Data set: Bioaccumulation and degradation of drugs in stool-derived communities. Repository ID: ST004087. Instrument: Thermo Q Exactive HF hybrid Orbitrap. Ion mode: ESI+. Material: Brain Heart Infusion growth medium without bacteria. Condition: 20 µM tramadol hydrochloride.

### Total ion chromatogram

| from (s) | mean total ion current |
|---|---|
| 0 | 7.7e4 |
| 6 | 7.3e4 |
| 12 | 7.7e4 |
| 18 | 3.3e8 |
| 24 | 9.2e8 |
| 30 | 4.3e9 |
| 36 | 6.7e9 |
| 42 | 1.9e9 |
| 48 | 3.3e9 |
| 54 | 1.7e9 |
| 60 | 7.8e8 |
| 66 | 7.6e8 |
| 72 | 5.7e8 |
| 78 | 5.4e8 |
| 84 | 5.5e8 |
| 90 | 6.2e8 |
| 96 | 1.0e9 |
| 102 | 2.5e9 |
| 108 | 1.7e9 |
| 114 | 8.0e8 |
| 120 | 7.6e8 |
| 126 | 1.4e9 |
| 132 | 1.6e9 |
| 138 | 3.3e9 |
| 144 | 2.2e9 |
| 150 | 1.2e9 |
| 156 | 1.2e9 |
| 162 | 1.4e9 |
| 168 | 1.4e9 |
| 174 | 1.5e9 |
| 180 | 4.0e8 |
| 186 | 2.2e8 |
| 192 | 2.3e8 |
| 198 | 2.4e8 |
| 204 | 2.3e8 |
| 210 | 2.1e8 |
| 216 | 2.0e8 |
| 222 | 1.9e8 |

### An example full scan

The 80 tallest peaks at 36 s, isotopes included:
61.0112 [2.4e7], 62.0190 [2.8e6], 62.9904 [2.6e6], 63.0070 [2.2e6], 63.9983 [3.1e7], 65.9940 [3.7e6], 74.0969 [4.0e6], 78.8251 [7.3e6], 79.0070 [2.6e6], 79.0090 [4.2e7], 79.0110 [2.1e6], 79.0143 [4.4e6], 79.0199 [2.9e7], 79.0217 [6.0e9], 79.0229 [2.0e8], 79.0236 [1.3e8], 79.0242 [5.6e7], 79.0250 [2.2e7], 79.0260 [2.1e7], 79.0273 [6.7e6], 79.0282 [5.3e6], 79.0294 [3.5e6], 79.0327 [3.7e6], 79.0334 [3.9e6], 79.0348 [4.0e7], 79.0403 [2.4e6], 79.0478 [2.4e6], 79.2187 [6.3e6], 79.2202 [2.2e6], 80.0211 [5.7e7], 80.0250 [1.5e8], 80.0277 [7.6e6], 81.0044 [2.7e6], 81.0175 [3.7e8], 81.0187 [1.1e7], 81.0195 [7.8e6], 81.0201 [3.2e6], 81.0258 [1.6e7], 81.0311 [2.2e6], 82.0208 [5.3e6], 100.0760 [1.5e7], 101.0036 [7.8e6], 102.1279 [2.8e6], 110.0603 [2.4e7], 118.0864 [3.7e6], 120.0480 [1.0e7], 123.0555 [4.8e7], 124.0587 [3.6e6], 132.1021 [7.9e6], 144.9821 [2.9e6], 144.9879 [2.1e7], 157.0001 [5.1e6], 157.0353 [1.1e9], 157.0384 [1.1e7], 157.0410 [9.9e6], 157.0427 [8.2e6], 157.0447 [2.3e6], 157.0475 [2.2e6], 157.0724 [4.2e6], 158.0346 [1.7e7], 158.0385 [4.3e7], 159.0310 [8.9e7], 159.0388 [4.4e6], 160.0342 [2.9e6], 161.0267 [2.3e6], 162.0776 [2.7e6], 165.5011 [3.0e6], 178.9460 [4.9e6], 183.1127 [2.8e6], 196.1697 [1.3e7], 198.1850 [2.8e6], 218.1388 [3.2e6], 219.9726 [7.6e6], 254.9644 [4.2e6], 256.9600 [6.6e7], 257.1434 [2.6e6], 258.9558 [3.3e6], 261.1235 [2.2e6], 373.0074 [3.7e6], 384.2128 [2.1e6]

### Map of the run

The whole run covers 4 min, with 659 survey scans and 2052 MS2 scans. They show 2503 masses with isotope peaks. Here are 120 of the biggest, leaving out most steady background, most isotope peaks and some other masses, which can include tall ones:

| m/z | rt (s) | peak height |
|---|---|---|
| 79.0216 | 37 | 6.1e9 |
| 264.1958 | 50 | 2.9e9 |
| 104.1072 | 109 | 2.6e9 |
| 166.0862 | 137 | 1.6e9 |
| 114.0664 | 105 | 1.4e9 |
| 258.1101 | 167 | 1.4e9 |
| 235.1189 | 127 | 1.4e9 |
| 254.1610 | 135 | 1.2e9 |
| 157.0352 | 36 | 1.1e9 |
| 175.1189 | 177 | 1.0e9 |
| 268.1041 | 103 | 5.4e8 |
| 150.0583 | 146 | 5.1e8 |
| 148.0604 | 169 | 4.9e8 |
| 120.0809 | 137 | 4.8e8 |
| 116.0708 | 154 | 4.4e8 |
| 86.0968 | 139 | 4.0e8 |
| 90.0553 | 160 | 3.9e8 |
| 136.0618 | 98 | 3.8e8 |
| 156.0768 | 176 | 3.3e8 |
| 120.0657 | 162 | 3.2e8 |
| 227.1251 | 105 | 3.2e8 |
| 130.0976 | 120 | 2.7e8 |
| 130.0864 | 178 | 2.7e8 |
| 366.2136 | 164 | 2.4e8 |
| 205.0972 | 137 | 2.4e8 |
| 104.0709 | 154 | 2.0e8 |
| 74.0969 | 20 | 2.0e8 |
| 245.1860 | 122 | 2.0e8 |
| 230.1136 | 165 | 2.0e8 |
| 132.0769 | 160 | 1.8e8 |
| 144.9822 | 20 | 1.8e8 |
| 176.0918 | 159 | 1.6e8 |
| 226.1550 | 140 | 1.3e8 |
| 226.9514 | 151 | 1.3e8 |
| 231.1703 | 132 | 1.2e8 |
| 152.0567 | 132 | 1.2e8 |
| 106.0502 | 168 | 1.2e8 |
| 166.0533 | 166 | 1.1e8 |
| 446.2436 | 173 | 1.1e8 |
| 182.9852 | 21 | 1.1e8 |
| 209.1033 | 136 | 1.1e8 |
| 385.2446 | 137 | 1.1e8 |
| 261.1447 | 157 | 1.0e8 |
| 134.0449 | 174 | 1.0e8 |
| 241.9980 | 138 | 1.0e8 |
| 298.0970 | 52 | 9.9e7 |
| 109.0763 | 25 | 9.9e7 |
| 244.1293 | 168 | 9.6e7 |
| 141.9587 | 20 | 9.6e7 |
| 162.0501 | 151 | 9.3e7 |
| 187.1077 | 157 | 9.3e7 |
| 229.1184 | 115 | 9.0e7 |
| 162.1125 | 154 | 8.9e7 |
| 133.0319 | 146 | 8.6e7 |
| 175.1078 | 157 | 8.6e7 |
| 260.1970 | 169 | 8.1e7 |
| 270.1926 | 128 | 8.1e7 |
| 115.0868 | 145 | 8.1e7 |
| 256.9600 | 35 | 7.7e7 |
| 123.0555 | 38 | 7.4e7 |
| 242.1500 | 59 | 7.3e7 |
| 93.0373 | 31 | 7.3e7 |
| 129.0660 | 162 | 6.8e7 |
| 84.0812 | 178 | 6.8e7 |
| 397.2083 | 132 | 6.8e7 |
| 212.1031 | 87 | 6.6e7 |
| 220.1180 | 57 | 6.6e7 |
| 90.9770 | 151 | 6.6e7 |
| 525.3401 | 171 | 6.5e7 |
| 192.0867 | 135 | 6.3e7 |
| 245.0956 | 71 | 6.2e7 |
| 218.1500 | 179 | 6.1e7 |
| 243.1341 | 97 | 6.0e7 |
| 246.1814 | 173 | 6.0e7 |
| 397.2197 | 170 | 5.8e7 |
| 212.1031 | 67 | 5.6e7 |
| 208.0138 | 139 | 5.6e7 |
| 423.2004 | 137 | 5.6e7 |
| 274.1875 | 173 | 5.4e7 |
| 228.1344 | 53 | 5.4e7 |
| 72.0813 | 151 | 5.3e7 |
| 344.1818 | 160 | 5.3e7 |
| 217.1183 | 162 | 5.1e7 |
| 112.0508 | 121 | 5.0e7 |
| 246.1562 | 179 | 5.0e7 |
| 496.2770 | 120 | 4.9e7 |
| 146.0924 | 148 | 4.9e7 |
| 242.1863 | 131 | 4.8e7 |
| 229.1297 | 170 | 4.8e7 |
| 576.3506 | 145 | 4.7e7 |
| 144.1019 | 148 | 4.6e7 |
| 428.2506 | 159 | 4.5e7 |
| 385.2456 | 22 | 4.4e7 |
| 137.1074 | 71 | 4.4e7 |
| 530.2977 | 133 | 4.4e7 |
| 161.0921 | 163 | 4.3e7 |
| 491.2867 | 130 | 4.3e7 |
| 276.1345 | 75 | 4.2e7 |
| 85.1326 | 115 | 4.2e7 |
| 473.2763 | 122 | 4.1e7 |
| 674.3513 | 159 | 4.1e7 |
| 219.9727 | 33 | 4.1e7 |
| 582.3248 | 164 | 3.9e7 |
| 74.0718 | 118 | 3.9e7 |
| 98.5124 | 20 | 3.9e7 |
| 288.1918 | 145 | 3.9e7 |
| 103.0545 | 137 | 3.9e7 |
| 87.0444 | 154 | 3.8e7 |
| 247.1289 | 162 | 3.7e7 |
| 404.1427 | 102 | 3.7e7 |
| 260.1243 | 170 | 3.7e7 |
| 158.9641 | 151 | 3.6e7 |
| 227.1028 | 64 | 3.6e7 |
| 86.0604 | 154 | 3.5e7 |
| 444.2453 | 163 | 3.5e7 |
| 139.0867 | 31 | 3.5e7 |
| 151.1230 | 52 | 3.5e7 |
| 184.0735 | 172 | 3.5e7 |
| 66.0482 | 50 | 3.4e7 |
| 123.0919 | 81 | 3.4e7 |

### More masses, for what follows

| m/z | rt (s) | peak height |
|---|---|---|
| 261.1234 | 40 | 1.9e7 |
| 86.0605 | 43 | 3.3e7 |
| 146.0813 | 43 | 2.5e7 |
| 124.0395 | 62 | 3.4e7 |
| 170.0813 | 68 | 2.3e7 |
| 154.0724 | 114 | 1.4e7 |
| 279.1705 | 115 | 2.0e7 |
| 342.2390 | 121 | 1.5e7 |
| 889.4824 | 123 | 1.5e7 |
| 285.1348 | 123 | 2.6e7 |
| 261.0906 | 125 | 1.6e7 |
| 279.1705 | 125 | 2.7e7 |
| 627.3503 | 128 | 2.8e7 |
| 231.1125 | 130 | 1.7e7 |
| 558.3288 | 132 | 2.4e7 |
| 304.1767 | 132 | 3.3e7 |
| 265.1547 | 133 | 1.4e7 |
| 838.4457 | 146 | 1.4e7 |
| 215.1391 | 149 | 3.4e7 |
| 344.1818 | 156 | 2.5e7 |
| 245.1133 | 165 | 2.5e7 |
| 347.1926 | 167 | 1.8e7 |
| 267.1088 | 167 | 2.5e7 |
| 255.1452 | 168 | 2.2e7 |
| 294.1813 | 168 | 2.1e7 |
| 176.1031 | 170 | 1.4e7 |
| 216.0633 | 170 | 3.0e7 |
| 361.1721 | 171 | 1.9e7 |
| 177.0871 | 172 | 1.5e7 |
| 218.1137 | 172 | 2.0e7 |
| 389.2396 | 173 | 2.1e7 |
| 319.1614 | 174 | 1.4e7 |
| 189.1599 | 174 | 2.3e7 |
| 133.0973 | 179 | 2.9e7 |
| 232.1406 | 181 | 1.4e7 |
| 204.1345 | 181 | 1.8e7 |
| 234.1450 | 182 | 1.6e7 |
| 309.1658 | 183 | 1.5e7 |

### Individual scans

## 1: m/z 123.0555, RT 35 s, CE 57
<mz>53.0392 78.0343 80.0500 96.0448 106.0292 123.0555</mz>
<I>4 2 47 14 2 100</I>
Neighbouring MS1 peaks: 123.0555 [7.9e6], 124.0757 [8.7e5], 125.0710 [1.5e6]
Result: Peaks explained: 106.0292 C6H4NO+, 96.0448 C5H6NO+, 80.0500 C5H6N+, 78.0343 C5H4N+, 53.0392 C4H5+. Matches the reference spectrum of Nicotinamide. Formula C6H6N2O, ion [M+H]+, structure NC(=O)c1cccnc1. Class: Organoheterocyclic compounds / Pyridines and derivatives.

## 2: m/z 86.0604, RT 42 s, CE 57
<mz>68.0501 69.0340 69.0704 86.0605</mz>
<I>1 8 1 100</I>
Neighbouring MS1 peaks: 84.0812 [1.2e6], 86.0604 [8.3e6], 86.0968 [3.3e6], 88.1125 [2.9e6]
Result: Mass differences fit NH3 to 69.0340, H2O to 68.0501. Peaks explained: 69.0340 C4H5O+, 68.0501 C4H6N+. [M+H]+ of C4H7NO; a weak lead is 2-Pyrrolidinone, OC1=NCCC1 or something close to it. (p = 0.66).
Structure candidates, most likely first: 2-Pyrrolidinone, OC1=NCCC1 as [M+H]+, p=0.22 | gamma-Aminobutyric acid, NCCCC(=O)O as [M+H-H2O]+, p=0.05 | not listed, p=0.73

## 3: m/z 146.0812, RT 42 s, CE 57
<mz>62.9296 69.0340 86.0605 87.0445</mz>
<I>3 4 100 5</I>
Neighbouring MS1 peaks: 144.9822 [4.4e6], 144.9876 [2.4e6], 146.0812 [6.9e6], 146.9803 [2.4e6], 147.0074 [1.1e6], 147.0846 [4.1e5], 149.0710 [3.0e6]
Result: Mass differences fit C2H4O2 to 86.0605. Fragments: 87.0445 C4H7O2+, 86.0605 C4H8NO+. [M+H]+ of C6H11NO3, probably 4-acetamidobutanoate, CC(=O)NCCCC(=O)O. (p = 0.76).
Structure candidates for C6H11NO3 [M+H]+, most likely first: 4-acetamidobutanoate, CC(=O)NCCCC(=O)O, p=0.76 | not listed, p=0.24

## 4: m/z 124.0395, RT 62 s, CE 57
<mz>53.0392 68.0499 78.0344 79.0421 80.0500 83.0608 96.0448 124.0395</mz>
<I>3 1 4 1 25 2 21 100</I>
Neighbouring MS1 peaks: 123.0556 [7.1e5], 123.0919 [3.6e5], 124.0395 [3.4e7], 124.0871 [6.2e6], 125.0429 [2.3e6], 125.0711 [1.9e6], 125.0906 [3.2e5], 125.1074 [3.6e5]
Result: Fragments: 96.0448 C5H6NO+, 80.0500 C5H6N+, 78.0344 C5H4N+, 68.0499 C4H6N+, 53.0392 C4H5+. Level 2: nicotinic acid | C6H5NO2 | [M+H]+ | O=C(O)c1cccnc1 Alternative with the same formula: Isonicotinic acid (O=C(O)c1ccncc1).

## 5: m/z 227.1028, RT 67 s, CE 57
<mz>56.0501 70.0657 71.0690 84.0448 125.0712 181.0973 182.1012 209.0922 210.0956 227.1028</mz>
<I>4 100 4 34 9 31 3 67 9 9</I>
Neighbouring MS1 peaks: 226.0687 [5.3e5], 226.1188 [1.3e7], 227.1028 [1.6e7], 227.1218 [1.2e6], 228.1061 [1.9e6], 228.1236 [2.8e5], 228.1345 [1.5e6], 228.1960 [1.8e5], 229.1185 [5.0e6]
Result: Mass differences fit H2O to 209.0922, CH2O2 to 181.0973. [M+H]+ of C10H14N2O4; a weak lead is Cyclo(Pro-Glu), O=C(O)CCC1NC(=O)C2CCCN2C1=O or something close to it. (p = 0.64) Likely class: Carboxylic acids and derivatives.

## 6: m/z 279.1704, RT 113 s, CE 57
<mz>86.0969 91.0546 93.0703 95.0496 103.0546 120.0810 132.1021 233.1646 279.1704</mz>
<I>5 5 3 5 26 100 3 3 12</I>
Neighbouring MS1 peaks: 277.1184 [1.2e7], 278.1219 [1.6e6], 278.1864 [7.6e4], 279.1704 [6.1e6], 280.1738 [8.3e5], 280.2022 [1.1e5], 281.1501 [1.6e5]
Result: Fragments: 120.0810 C8H10N+, 103.0546 C8H7+. [M+H]+ of C15H22N2O3; a weak lead is 2-[[(2S)-2-amino-3-phenylpropanoyl]amino]hexanoic acid, CCCCC(NC(=O)C(N)Cc1ccccc1)C(=O)O or something close to it. (p = 0.52)

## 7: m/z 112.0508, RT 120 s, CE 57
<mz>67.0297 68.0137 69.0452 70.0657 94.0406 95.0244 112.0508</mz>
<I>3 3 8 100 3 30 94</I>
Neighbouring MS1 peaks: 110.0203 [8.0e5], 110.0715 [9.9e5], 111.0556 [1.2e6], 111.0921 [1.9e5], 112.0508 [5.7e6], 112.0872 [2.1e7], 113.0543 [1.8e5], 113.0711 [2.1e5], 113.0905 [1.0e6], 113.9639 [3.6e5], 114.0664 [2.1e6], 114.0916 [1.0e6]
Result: Mass differences fit NH3 to 95.0244. Peaks explained: 95.0244 C4H3N2O+, 69.0452 C3H5N2+. [M+H]+ of C4H5N3O, probably Cytosine, N=c1ccnc(O)[nH]1. The spectrum may be mixed.

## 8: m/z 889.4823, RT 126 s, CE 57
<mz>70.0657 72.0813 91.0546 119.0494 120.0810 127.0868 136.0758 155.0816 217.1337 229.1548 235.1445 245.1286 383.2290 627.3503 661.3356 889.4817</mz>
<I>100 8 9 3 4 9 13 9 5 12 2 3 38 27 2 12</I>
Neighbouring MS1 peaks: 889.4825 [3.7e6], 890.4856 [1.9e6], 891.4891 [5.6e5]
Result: Fragments: 229.1548 C11H21N2O3+, 155.0816 C7H11N2O2+, 136.0758 C8H10NO+, 70.0657 C4H8N+. [M+H]+ of C46H64N8O10; a weak lead is CCC(C)C(NC(=O)C1CCCN1C(=O)CNC(=O)C1CCCN1C(=O)C(Cc1ccccc1)NC(=O)C1CCCN1C(=O)C(Cc1ccc(O)cc1)NC(=O)C(N)C(C)C)C(=O)O or something close to it. (p = 0.52).
Structure candidates for C46H64N8O10 [M+H]+, most likely first: CCC(C)C(NC(=O)C1CCCN1C(=O)CNC(=O)C1CCCN1C(=O)C(Cc1ccccc1)NC(=O)C1CCCN1C(=O)C(Cc1ccc(O)cc1)NC(=O)C(N)C(C)C)C(=O)O, p=0.23 | CCC(C)C(NC(=O)C1CCCN1C(=O)CNC(=O)C1CCCN1C(=O)C(Cc1ccccc1)NC(=O)C1CCCN1C(=O)C(NC(=O)C(N)Cc1ccc(O)cc1)C(C)C)C(=O)O (in silico), p=0.03 | not listed, p=0.74

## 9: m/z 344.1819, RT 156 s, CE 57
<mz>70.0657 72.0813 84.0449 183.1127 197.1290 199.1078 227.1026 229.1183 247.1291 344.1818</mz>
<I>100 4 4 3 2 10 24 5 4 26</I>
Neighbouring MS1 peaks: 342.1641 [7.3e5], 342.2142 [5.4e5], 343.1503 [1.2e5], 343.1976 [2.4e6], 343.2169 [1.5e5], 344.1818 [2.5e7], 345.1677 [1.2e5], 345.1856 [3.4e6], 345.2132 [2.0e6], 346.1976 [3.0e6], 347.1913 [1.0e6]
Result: Fragment formulas: 227.1026 C10H15N2O4+, 199.1078 C9H15N2O3+, 70.0657 C4H8N+. [M+H]+ of C15H25N3O6; probably Pro-Glu-Val, CC(C)C(NC(=O)C(CCC(=O)O)NC(=O)C1CCCN1)C(=O)O or a near isomer. (p = 0.77) Likely class: Carboxylic acids and derivatives.

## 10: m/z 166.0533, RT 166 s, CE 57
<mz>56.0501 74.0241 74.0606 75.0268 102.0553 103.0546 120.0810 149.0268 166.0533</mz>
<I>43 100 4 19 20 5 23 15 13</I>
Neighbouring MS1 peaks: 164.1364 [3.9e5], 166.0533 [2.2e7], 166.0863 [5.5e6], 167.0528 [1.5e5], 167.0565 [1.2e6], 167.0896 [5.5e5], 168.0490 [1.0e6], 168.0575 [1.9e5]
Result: Peaks explained: 149.0268 C5H9O3S+, 102.0553 C4H8NO2+, 74.0606 C3H8NO+, 74.0241 C2H4NO2+, 56.0501 C3H6N+. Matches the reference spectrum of Methionine sulfoxide. Formula C5H11NO3S, ion [M+H]+, structure S(C)(=O)CCC(N)C(=O)O. Compound class: Organic acids and derivatives / Carboxylic acids and derivatives.

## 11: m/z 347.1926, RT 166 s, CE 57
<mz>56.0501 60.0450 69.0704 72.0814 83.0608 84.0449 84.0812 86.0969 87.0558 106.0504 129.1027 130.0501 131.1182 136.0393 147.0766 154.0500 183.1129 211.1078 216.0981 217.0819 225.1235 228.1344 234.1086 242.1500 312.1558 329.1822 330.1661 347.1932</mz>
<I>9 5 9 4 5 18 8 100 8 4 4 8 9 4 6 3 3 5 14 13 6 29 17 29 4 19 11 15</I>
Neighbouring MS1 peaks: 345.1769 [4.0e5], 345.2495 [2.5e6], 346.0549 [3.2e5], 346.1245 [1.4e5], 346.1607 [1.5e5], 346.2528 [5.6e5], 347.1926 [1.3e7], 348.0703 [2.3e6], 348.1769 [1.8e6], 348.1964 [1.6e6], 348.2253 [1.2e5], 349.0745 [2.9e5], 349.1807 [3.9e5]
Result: Mass differences fit NH3 to 330.1661, H2O to 329.1822. Peaks explained: 329.1822 C14H25N4O5+, 242.1500 C11H20N3O3+, 228.1344 C10H18N3O3+, 86.0969 C5H12N+. [M+H]+ of C14H26N4O6; a weak lead is Ile-Gln-Ser, CCC(C)C(N)C(=O)NC(CCC(N)=O)C(=O)NC(CO)C(=O)O or something close to it. (p = 0.51). Likely class: Polypeptides.
Structure candidates for C14H26N4O6 [M+H]+, most likely first: Ile-Gln-Ser, CCC(C)C(N)C(=O)NC(CCC(N)=O)C(=O)NC(CO)C(=O)O, p=0.20 | Leu-Gln-Ser, CC(C)CC(N)C(=O)NC(CCC(N)=O)C(=O)NC(CO)C(=O)O, p=0.12 | not listed, p=0.68

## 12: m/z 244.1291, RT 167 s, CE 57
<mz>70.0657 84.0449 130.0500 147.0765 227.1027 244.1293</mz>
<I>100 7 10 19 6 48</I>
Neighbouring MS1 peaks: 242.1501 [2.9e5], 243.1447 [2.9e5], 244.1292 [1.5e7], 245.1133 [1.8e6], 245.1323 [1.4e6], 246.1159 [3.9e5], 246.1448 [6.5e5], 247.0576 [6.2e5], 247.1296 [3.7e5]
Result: Fragment formulas: 147.0765 C5H11N2O3+, 130.0500 C5H8NO3+, 70.0657 C4H8N+. [M+H]+ of C10H17N3O4; probably Pro-Gln, NC(=O)CCC(NC(=O)C1CCCN1)C(=O)O or a near isomer. (p = 0.83) Likely class: Carboxylic acids and derivatives.

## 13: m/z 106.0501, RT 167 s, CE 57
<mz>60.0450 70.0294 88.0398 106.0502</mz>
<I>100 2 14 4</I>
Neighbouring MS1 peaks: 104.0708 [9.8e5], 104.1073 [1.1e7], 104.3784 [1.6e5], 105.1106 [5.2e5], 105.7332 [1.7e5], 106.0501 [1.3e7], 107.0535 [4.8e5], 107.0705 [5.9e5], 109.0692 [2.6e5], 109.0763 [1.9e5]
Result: Fragments: 88.0398 C3H6NO2+, 60.0450 C2H6NO+. C3H7NO3, seen as [M+H]+; assigned to SERINE, NC(CO)C(=O)O. (p = 0.92).
Structure candidates for C3H7NO3 [M+H]+, most likely first: SERINE, NC(CO)C(=O)O, p=0.92 | not listed, p=0.08

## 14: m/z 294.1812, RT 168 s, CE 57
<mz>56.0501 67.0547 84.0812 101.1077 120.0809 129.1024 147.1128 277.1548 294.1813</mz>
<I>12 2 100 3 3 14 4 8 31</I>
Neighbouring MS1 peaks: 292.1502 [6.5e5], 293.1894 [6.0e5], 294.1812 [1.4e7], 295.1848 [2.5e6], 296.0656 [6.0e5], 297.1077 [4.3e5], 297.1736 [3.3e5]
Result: [M+H]+ of C15H23N3O3; a weak lead is Lysylphenylalanine, NCCCCC(N)C(=O)NC(Cc1ccccc1)C(=O)O or something close to it. (p = 0.59) Likely class: Carboxylic acids and derivatives.

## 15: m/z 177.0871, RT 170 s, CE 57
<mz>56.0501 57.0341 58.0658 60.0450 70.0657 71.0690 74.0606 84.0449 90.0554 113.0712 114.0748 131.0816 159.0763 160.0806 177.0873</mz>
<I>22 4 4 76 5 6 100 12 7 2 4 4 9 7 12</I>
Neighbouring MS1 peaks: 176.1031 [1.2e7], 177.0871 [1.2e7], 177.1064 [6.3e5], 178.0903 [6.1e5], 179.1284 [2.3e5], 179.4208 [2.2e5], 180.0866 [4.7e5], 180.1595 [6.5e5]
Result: Assigned product ions: 74.0606 C3H8NO+, 60.0450 C2H6NO+. [M+H]+ of C6H12N2O4; a weak lead is H-ser-ala-oh, CC(NC(=O)C(N)CO)C(=O)O or something close to it. (p = 0.60)

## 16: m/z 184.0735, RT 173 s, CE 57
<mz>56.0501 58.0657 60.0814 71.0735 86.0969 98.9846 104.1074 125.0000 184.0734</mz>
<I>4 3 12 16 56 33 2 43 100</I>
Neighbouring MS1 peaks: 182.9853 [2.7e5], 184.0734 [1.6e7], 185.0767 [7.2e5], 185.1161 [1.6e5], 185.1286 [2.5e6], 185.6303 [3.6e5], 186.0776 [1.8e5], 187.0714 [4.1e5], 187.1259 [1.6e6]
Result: Assigned product ions: 125.0000 C2H6O4P+, 98.9846 H4O4P+, 86.0969 C5H12N+. Phosphocholine, C5H15NO4P, [M]+, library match (level 2). SMILES C[N+](C)(C)CCOP(=O)(O)O. Belongs to Organic nitrogen compounds / Organonitrogen compounds.

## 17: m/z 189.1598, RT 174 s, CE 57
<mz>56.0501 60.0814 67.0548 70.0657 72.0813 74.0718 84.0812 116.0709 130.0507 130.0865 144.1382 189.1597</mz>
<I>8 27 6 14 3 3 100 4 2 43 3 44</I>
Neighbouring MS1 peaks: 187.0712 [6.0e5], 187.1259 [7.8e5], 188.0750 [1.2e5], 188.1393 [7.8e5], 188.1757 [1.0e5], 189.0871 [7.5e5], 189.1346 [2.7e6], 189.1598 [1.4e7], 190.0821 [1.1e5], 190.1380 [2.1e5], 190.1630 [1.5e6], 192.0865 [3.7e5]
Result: Losses: C3H9N (trimethylamine) to 130.0865. Diagnostic: 60.0814 protonated trimethylamine. Nepsilon,nepsilon,nepsilon-trimethyllysine, C9H20N2O2, [M+H]+, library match (level 2). SMILES C[N+](C)(C)CCCCC(N)C(=O)[O-]. (Carboxylic acids and derivatives)

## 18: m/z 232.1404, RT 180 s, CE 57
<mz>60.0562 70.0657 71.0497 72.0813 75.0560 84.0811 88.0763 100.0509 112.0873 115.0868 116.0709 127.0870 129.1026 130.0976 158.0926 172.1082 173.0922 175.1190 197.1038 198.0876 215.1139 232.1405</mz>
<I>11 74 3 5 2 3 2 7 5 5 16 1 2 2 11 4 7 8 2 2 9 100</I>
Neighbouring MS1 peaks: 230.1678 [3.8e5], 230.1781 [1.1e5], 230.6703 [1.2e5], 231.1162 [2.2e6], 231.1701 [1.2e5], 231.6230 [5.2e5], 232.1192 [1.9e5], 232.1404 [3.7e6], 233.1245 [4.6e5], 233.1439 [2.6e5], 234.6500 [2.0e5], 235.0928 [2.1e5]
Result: Mass differences fit NH3 to 215.1139. Fragment formulas: 116.0709 C5H10NO2+, 70.0657 C4H8N+. [M+H]+ of C8H17N5O3; a weak lead is Gly-Arg, N=C(N)NCCCC(NC(=O)CN)C(=O)O or something close to it. (p = 0.66) Likely class: Carboxylic acids and derivatives.

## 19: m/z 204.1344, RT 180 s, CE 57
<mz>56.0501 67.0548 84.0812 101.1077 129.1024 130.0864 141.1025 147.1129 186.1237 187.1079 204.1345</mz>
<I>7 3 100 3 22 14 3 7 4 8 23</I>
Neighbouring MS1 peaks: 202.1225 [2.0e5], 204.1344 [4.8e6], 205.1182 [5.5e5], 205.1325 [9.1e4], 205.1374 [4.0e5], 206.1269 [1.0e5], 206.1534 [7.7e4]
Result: Mass differences fit C2H5NO2 to 129.1024. Fragments: 187.1079 C8H15N2O3+, 130.0864 C6H12NO2+, 129.1024 C6H13N2O+, 84.0812 C5H10N+. [M+H]+ of C8H17N3O3; a weak lead is GK dipeptide, NCCCCC(NC(=O)CN)C(=O)O or something close to it. (p = 0.52) Likely class: Carboxylic acids and derivatives.

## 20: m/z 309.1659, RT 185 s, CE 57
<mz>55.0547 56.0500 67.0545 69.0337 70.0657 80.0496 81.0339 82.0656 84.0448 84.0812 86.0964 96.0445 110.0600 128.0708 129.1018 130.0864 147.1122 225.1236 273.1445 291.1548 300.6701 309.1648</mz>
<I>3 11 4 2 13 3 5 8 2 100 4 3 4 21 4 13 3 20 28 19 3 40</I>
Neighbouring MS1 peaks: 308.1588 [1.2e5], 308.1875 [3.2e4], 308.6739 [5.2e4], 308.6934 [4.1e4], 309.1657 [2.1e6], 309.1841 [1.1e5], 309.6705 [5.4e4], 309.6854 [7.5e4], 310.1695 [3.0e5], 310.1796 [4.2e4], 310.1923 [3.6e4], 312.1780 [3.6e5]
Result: Assigned product ions: 273.1445 C12H21N2O5+, 84.0812 C5H10N+. Level 3: C12H24N2O7 | [M+H]+ | fructosyl-lysine or isomer | NC(CCCCNCC(=O)C(O)C(O)C(O)CO)C(=O)O. Belongs to Carboxylic acids and derivatives.

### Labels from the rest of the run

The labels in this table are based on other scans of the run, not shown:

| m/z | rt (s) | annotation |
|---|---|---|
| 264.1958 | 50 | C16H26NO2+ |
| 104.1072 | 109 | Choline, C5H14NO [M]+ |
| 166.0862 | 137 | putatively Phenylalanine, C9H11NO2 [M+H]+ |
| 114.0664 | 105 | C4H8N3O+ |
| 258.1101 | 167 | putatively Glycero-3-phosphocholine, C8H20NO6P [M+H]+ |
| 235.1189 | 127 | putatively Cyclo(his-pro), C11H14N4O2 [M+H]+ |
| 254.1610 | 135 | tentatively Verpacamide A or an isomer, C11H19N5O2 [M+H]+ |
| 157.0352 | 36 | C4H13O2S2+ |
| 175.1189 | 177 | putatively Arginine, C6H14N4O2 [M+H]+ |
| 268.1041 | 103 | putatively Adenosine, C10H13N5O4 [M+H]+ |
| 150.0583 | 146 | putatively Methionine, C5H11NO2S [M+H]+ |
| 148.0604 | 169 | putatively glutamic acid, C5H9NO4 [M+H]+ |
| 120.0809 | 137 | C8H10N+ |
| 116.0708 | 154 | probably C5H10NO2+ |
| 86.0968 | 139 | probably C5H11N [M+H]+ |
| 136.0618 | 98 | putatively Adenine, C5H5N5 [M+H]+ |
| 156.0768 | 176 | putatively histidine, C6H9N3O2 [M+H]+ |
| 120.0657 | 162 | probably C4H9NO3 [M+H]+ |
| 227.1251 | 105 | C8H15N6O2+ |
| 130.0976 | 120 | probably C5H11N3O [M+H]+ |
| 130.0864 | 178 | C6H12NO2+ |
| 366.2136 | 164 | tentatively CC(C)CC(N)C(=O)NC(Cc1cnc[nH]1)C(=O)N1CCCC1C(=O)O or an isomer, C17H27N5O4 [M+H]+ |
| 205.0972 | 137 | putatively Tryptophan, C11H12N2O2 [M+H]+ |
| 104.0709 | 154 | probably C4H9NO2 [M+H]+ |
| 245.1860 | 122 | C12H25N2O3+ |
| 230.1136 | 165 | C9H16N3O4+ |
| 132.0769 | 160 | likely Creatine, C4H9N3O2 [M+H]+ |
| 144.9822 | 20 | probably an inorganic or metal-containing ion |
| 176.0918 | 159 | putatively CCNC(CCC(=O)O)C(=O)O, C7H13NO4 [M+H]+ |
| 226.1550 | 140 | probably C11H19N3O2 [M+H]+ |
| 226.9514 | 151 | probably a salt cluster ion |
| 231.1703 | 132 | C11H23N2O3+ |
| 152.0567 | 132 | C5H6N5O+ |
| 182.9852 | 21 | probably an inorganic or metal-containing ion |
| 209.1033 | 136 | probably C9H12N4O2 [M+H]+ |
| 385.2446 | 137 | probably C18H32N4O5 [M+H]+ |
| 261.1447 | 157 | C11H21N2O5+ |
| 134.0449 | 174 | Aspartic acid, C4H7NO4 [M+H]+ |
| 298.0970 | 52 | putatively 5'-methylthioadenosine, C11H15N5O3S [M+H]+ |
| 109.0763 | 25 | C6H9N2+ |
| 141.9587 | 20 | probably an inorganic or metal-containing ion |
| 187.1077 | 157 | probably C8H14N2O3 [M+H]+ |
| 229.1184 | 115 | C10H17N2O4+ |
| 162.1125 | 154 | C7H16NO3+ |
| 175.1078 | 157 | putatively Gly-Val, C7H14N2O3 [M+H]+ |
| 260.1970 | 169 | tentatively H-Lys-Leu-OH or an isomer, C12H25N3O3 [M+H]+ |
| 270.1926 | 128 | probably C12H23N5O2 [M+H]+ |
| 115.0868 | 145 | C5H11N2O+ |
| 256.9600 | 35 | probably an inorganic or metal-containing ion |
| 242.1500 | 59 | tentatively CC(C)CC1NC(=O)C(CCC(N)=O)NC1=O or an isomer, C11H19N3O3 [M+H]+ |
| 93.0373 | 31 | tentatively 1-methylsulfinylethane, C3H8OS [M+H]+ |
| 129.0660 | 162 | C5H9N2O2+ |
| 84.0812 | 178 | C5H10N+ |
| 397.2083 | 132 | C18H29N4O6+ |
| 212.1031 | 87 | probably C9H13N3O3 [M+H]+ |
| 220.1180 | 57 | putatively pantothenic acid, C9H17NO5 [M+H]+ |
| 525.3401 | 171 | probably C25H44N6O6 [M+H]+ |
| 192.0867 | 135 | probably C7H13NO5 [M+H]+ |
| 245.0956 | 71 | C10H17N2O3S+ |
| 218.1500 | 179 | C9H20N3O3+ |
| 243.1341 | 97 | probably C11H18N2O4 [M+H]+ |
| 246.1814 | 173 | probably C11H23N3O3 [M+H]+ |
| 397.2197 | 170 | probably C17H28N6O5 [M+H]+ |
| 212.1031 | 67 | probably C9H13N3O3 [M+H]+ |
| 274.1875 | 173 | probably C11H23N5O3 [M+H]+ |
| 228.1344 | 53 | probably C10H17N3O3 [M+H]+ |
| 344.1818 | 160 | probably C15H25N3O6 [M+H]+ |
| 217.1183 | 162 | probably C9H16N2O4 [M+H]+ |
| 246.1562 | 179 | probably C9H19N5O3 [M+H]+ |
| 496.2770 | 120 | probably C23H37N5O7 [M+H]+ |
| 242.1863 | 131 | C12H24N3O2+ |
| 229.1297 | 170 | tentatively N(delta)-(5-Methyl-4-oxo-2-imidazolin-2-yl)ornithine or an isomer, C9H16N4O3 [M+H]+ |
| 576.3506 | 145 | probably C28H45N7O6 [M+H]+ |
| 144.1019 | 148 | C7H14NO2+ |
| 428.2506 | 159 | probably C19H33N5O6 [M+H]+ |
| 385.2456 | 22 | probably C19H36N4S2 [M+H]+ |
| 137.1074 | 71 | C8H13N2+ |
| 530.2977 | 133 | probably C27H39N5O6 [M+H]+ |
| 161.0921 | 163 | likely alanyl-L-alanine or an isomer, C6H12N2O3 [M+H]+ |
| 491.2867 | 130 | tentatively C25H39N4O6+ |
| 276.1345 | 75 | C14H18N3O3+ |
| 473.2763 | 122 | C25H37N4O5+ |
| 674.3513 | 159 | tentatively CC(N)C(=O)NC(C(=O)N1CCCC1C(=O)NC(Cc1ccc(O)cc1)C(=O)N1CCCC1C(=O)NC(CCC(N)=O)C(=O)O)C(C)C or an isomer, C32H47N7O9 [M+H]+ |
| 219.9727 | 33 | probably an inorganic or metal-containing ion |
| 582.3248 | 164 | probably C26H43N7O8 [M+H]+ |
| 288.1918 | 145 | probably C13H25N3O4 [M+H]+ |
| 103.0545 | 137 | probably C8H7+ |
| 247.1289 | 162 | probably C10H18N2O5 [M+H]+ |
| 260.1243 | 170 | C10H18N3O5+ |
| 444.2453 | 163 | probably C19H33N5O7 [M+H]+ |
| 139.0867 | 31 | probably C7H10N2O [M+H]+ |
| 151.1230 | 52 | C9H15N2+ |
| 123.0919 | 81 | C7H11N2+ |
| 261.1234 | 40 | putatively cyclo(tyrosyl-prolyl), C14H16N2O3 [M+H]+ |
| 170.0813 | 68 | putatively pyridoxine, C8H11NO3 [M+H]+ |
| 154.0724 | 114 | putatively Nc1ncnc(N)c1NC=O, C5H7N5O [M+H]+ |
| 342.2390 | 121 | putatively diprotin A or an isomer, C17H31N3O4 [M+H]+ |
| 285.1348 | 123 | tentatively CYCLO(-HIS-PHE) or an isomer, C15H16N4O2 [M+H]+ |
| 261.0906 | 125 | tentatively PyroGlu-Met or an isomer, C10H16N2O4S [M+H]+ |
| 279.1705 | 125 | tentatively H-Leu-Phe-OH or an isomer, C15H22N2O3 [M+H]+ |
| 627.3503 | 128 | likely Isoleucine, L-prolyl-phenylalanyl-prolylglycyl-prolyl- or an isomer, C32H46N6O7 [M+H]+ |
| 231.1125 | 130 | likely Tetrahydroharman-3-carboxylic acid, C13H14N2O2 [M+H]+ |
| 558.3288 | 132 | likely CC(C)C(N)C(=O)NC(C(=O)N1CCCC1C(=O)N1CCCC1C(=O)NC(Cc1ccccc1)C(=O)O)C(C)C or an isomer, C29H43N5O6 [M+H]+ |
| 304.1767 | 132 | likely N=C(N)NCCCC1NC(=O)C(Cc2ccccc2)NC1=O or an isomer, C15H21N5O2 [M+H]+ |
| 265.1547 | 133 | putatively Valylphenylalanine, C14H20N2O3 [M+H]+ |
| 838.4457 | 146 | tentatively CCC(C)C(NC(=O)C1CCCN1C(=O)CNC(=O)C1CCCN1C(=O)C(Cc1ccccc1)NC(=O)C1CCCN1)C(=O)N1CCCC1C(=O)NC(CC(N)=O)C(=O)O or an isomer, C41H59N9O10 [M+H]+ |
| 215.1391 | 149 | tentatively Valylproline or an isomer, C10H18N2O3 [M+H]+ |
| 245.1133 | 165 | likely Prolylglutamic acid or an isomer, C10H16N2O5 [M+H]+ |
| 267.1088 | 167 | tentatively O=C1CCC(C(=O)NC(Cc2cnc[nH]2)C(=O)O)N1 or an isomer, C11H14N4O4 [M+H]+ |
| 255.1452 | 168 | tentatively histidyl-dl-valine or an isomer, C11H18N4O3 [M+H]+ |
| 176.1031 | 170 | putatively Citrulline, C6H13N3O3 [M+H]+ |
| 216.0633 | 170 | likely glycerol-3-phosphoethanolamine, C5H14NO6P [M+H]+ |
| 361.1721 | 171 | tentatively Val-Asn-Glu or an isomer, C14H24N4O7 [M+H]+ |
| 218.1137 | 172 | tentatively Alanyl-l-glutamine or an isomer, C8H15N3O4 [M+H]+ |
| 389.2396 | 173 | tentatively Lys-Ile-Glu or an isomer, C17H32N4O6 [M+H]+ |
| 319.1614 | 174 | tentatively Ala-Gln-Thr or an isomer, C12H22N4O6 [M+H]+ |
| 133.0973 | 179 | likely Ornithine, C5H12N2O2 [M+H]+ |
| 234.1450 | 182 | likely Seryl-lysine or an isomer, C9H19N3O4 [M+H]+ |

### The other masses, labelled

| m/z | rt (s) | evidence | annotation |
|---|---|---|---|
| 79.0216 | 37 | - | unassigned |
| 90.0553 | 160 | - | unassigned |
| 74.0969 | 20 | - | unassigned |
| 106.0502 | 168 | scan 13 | SERINE, C3H7NO3 [M+H]+ |
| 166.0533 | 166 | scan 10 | putatively Methionine sulfoxide, C5H11NO3S [M+H]+ |
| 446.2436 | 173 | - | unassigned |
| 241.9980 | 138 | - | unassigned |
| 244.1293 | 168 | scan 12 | likely Pro-Gln or an isomer, C10H17N3O4 [M+H]+ |
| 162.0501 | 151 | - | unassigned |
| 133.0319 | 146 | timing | probably [M+H-NH3]+ of the molecule that gives 150.0583 (putatively Methionine) |
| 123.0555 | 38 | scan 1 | putatively Nicotinamide, C6H6N2O [M+H]+ |
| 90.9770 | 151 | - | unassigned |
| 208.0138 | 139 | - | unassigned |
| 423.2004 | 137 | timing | probably [M+K]+ of the molecule that gives 385.2446 (C18H32N4O5) |
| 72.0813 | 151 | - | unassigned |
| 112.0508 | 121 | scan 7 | likely Cytosine, C4H5N3O [M+H]+ (the spectrum may be mixed) |
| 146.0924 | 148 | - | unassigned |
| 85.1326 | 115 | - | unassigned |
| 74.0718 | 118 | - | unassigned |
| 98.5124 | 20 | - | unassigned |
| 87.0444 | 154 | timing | probably [M+H-NH3]+ of the molecule that gives 104.0709 (C4H9NO2) |
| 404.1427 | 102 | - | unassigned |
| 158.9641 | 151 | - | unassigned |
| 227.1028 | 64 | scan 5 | tentatively Cyclo(Pro-Glu) or an isomer, C10H14N2O4 [M+H]+ |
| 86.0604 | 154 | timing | probably [M+H-H2O]+ of the molecule that gives 104.0709 (C4H9NO2) |
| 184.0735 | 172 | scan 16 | putatively Phosphocholine, C5H15NO4P [M]+ |
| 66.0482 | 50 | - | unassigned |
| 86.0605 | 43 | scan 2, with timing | tentatively 2-Pyrrolidinone or an isomer, C4H7NO [M+H]+, though it may just be an in-source fragment of the molecule that gives 146.0813 (likely 4-acetamidobutanoate) |
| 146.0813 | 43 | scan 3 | likely 4-acetamidobutanoate, C6H11NO3 [M+H]+ |
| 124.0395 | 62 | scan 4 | putatively nicotinic acid or an isomer, C6H5NO2 [M+H]+ |
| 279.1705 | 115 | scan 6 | tentatively 2-[[(2S)-2-amino-3-phenylpropanoyl]amino]hexanoic acid or an isomer, C15H22N2O3 [M+H]+ |
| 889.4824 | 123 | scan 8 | tentatively CCC(C)C(NC(=O)C1CCCN1C(=O)CNC(=O)C1CCCN1C(=O)C(Cc1ccccc1)NC(=O)C1CCCN1C(=O)C(Cc1ccc(O)cc1)NC(=O)C(N)C(C)C)C(=O)O or an isomer, C46H64N8O10 [M+H]+ |
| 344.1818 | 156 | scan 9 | likely Pro-Glu-Val or an isomer, C15H25N3O6 [M+H]+ |
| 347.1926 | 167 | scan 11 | tentatively Ile-Gln-Ser or an isomer, C14H26N4O6 [M+H]+ |
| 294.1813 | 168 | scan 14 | tentatively Lysylphenylalanine or an isomer, C15H23N3O3 [M+H]+ |
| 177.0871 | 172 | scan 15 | tentatively H-ser-ala-oh or an isomer, C6H12N2O4 [M+H]+ |
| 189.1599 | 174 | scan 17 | putatively Nepsilon,nepsilon,nepsilon-trimethyllysine, C9H20N2O2 [M+H]+ |
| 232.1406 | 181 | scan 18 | tentatively Gly-Arg or an isomer, C8H17N5O3 [M+H]+ |
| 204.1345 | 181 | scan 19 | tentatively GK dipeptide or an isomer, C8H17N3O3 [M+H]+ |
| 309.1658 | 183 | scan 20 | tentatively fructosyl-lysine or an isomer, C12H24N2O7 [M+H]+ |

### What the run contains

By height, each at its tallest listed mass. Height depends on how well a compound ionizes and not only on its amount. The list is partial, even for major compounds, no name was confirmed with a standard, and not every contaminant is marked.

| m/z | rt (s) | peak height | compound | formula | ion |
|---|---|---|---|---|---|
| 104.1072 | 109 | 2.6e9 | Choline | C5H14NO | [M]+ |
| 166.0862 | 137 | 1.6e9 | putatively Phenylalanine | C9H11NO2 | [M+H]+ |
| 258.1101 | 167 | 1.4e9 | putatively Glycero-3-phosphocholine | C8H20NO6P | [M+H]+ |
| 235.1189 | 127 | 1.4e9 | putatively Cyclo(his-pro) | C11H14N4O2 | [M+H]+ |
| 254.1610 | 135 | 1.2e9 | tentatively Verpacamide A or an isomer | C11H19N5O2 | [M+H]+ |
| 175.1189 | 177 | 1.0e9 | putatively Arginine | C6H14N4O2 | [M+H]+ |
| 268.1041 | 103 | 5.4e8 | putatively Adenosine | C10H13N5O4 | [M+H]+ |
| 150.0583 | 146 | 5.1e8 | putatively Methionine | C5H11NO2S | [M+H]+ |
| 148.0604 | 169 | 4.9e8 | putatively glutamic acid | C5H9NO4 | [M+H]+ |
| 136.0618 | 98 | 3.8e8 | putatively Adenine | C5H5N5 | [M+H]+ |
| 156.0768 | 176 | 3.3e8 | putatively histidine | C6H9N3O2 | [M+H]+ |
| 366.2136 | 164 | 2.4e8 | tentatively CC(C)CC(N)C(=O)NC(Cc1cnc[nH]1)C(=O)N1CCCC1C(=O)O or an isomer | C17H27N5O4 | [M+H]+ |
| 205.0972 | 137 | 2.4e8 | putatively Tryptophan | C11H12N2O2 | [M+H]+ |
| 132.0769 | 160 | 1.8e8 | likely Creatine | C4H9N3O2 | [M+H]+ |
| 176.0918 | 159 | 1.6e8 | putatively CCNC(CCC(=O)O)C(=O)O | C7H13NO4 | [M+H]+ |
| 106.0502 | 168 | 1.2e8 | SERINE | C3H7NO3 | [M+H]+ |
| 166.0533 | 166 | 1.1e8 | putatively Methionine sulfoxide | C5H11NO3S | [M+H]+ |
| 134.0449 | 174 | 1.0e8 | Aspartic acid | C4H7NO4 | [M+H]+ |
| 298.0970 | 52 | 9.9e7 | putatively 5'-methylthioadenosine | C11H15N5O3S | [M+H]+ |
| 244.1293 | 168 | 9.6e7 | likely Pro-Gln or an isomer | C10H17N3O4 | [M+H]+ |
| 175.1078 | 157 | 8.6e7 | putatively Gly-Val | C7H14N2O3 | [M+H]+ |
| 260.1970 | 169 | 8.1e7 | tentatively H-Lys-Leu-OH or an isomer | C12H25N3O3 | [M+H]+ |
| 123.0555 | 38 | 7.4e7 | putatively Nicotinamide | C6H6N2O | [M+H]+ |
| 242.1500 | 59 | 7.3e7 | tentatively CC(C)CC1NC(=O)C(CCC(N)=O)NC1=O or an isomer | C11H19N3O3 | [M+H]+ |
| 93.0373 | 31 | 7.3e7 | tentatively 1-methylsulfinylethane | C3H8OS | [M+H]+ |
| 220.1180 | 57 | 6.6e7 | putatively pantothenic acid | C9H17NO5 | [M+H]+ |
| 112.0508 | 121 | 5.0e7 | likely Cytosine (the spectrum may be mixed) | C4H5N3O | [M+H]+ |
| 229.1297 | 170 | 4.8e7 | tentatively N(delta)-(5-Methyl-4-oxo-2-imidazolin-2-yl)ornithine or an isomer | C9H16N4O3 | [M+H]+ |
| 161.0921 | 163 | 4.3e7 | likely alanyl-L-alanine or an isomer | C6H12N2O3 | [M+H]+ |
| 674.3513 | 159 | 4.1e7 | tentatively CC(N)C(=O)NC(C(=O)N1CCCC1C(=O)NC(Cc1ccc(O)cc1)C(=O)N1CCCC1C(=O)NC(CCC(N)=O)C(=O)O)C(C)C or an isomer | C32H47N7O9 | [M+H]+ |
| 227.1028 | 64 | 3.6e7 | tentatively Cyclo(Pro-Glu) or an isomer | C10H14N2O4 | [M+H]+ |
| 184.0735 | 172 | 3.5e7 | putatively Phosphocholine | C5H15NO4P | [M]+ |
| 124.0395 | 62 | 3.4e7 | putatively nicotinic acid or an isomer | C6H5NO2 | [M+H]+ |
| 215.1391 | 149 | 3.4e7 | tentatively Valylproline or an isomer | C10H18N2O3 | [M+H]+ |
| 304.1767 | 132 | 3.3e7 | likely N=C(N)NCCCC1NC(=O)C(Cc2ccccc2)NC1=O or an isomer | C15H21N5O2 | [M+H]+ |
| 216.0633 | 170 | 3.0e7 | likely glycerol-3-phosphoethanolamine | C5H14NO6P | [M+H]+ |
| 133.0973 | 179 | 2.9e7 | likely Ornithine | C5H12N2O2 | [M+H]+ |
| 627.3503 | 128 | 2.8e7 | likely Isoleucine, L-prolyl-phenylalanyl-prolylglycyl-prolyl- or an isomer | C32H46N6O7 | [M+H]+ |
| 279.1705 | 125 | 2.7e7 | tentatively H-Leu-Phe-OH or an isomer | C15H22N2O3 | [M+H]+ |
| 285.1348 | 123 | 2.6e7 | tentatively CYCLO(-HIS-PHE) or an isomer | C15H16N4O2 | [M+H]+ |
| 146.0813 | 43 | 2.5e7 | likely 4-acetamidobutanoate | C6H11NO3 | [M+H]+ |
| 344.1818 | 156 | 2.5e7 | likely Pro-Glu-Val or an isomer | C15H25N3O6 | [M+H]+ |
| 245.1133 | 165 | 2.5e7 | likely Prolylglutamic acid or an isomer | C10H16N2O5 | [M+H]+ |
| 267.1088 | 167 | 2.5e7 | tentatively O=C1CCC(C(=O)NC(Cc2cnc[nH]2)C(=O)O)N1 or an isomer | C11H14N4O4 | [M+H]+ |
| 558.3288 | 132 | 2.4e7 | likely CC(C)C(N)C(=O)NC(C(=O)N1CCCC1C(=O)N1CCCC1C(=O)NC(Cc1ccccc1)C(=O)O)C(C)C or an isomer | C29H43N5O6 | [M+H]+ |
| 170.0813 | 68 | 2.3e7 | putatively pyridoxine | C8H11NO3 | [M+H]+ |
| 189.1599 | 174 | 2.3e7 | putatively Nepsilon,nepsilon,nepsilon-trimethyllysine | C9H20N2O2 | [M+H]+ |
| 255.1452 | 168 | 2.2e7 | tentatively histidyl-dl-valine or an isomer | C11H18N4O3 | [M+H]+ |
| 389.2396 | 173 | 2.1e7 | tentatively Lys-Ile-Glu or an isomer | C17H32N4O6 | [M+H]+ |
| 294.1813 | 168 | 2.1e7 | tentatively Lysylphenylalanine or an isomer | C15H23N3O3 | [M+H]+ |
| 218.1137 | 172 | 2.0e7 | tentatively Alanyl-l-glutamine or an isomer | C8H15N3O4 | [M+H]+ |
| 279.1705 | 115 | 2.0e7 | tentatively 2-[[(2S)-2-amino-3-phenylpropanoyl]amino]hexanoic acid or an isomer | C15H22N2O3 | [M+H]+ |
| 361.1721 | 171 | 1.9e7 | tentatively Val-Asn-Glu or an isomer | C14H24N4O7 | [M+H]+ |
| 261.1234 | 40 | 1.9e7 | putatively cyclo(tyrosyl-prolyl) | C14H16N2O3 | [M+H]+ |
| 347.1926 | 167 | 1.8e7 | tentatively Ile-Gln-Ser or an isomer | C14H26N4O6 | [M+H]+ |
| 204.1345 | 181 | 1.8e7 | tentatively GK dipeptide or an isomer | C8H17N3O3 | [M+H]+ |
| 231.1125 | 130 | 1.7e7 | likely Tetrahydroharman-3-carboxylic acid | C13H14N2O2 | [M+H]+ |
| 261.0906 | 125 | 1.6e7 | tentatively PyroGlu-Met or an isomer | C10H16N2O4S | [M+H]+ |
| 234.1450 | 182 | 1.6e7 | likely Seryl-lysine or an isomer | C9H19N3O4 | [M+H]+ |
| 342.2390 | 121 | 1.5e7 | putatively diprotin A or an isomer | C17H31N3O4 | [M+H]+ |
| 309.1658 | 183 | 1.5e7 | tentatively fructosyl-lysine or an isomer | C12H24N2O7 | [M+H]+ |
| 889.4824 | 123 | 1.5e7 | tentatively CCC(C)C(NC(=O)C1CCCN1C(=O)CNC(=O)C1CCCN1C(=O)C(Cc1ccccc1)NC(=O)C1CCCN1C(=O)C(Cc1ccc(O)cc1)NC(=O)C(N)C(C)C)C(=O)O or an isomer | C46H64N8O10 | [M+H]+ |
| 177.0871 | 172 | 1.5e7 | tentatively H-ser-ala-oh or an isomer | C6H12N2O4 | [M+H]+ |
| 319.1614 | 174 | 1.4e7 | tentatively Ala-Gln-Thr or an isomer | C12H22N4O6 | [M+H]+ |
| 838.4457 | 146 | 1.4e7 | tentatively CCC(C)C(NC(=O)C1CCCN1C(=O)CNC(=O)C1CCCN1C(=O)C(Cc1ccccc1)NC(=O)C1CCCN1)C(=O)N1CCCC1C(=O)NC(CC(N)=O)C(=O)O or an isomer | C41H59N9O10 | [M+H]+ |
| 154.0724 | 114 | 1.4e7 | putatively Nc1ncnc(N)c1NC=O | C5H7N5O | [M+H]+ |
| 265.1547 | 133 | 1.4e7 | putatively Valylphenylalanine | C14H20N2O3 | [M+H]+ |
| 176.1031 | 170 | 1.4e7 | putatively Citrulline | C6H13N3O3 | [M+H]+ |
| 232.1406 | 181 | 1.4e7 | tentatively Gly-Arg or an isomer | C8H17N5O3 | [M+H]+ |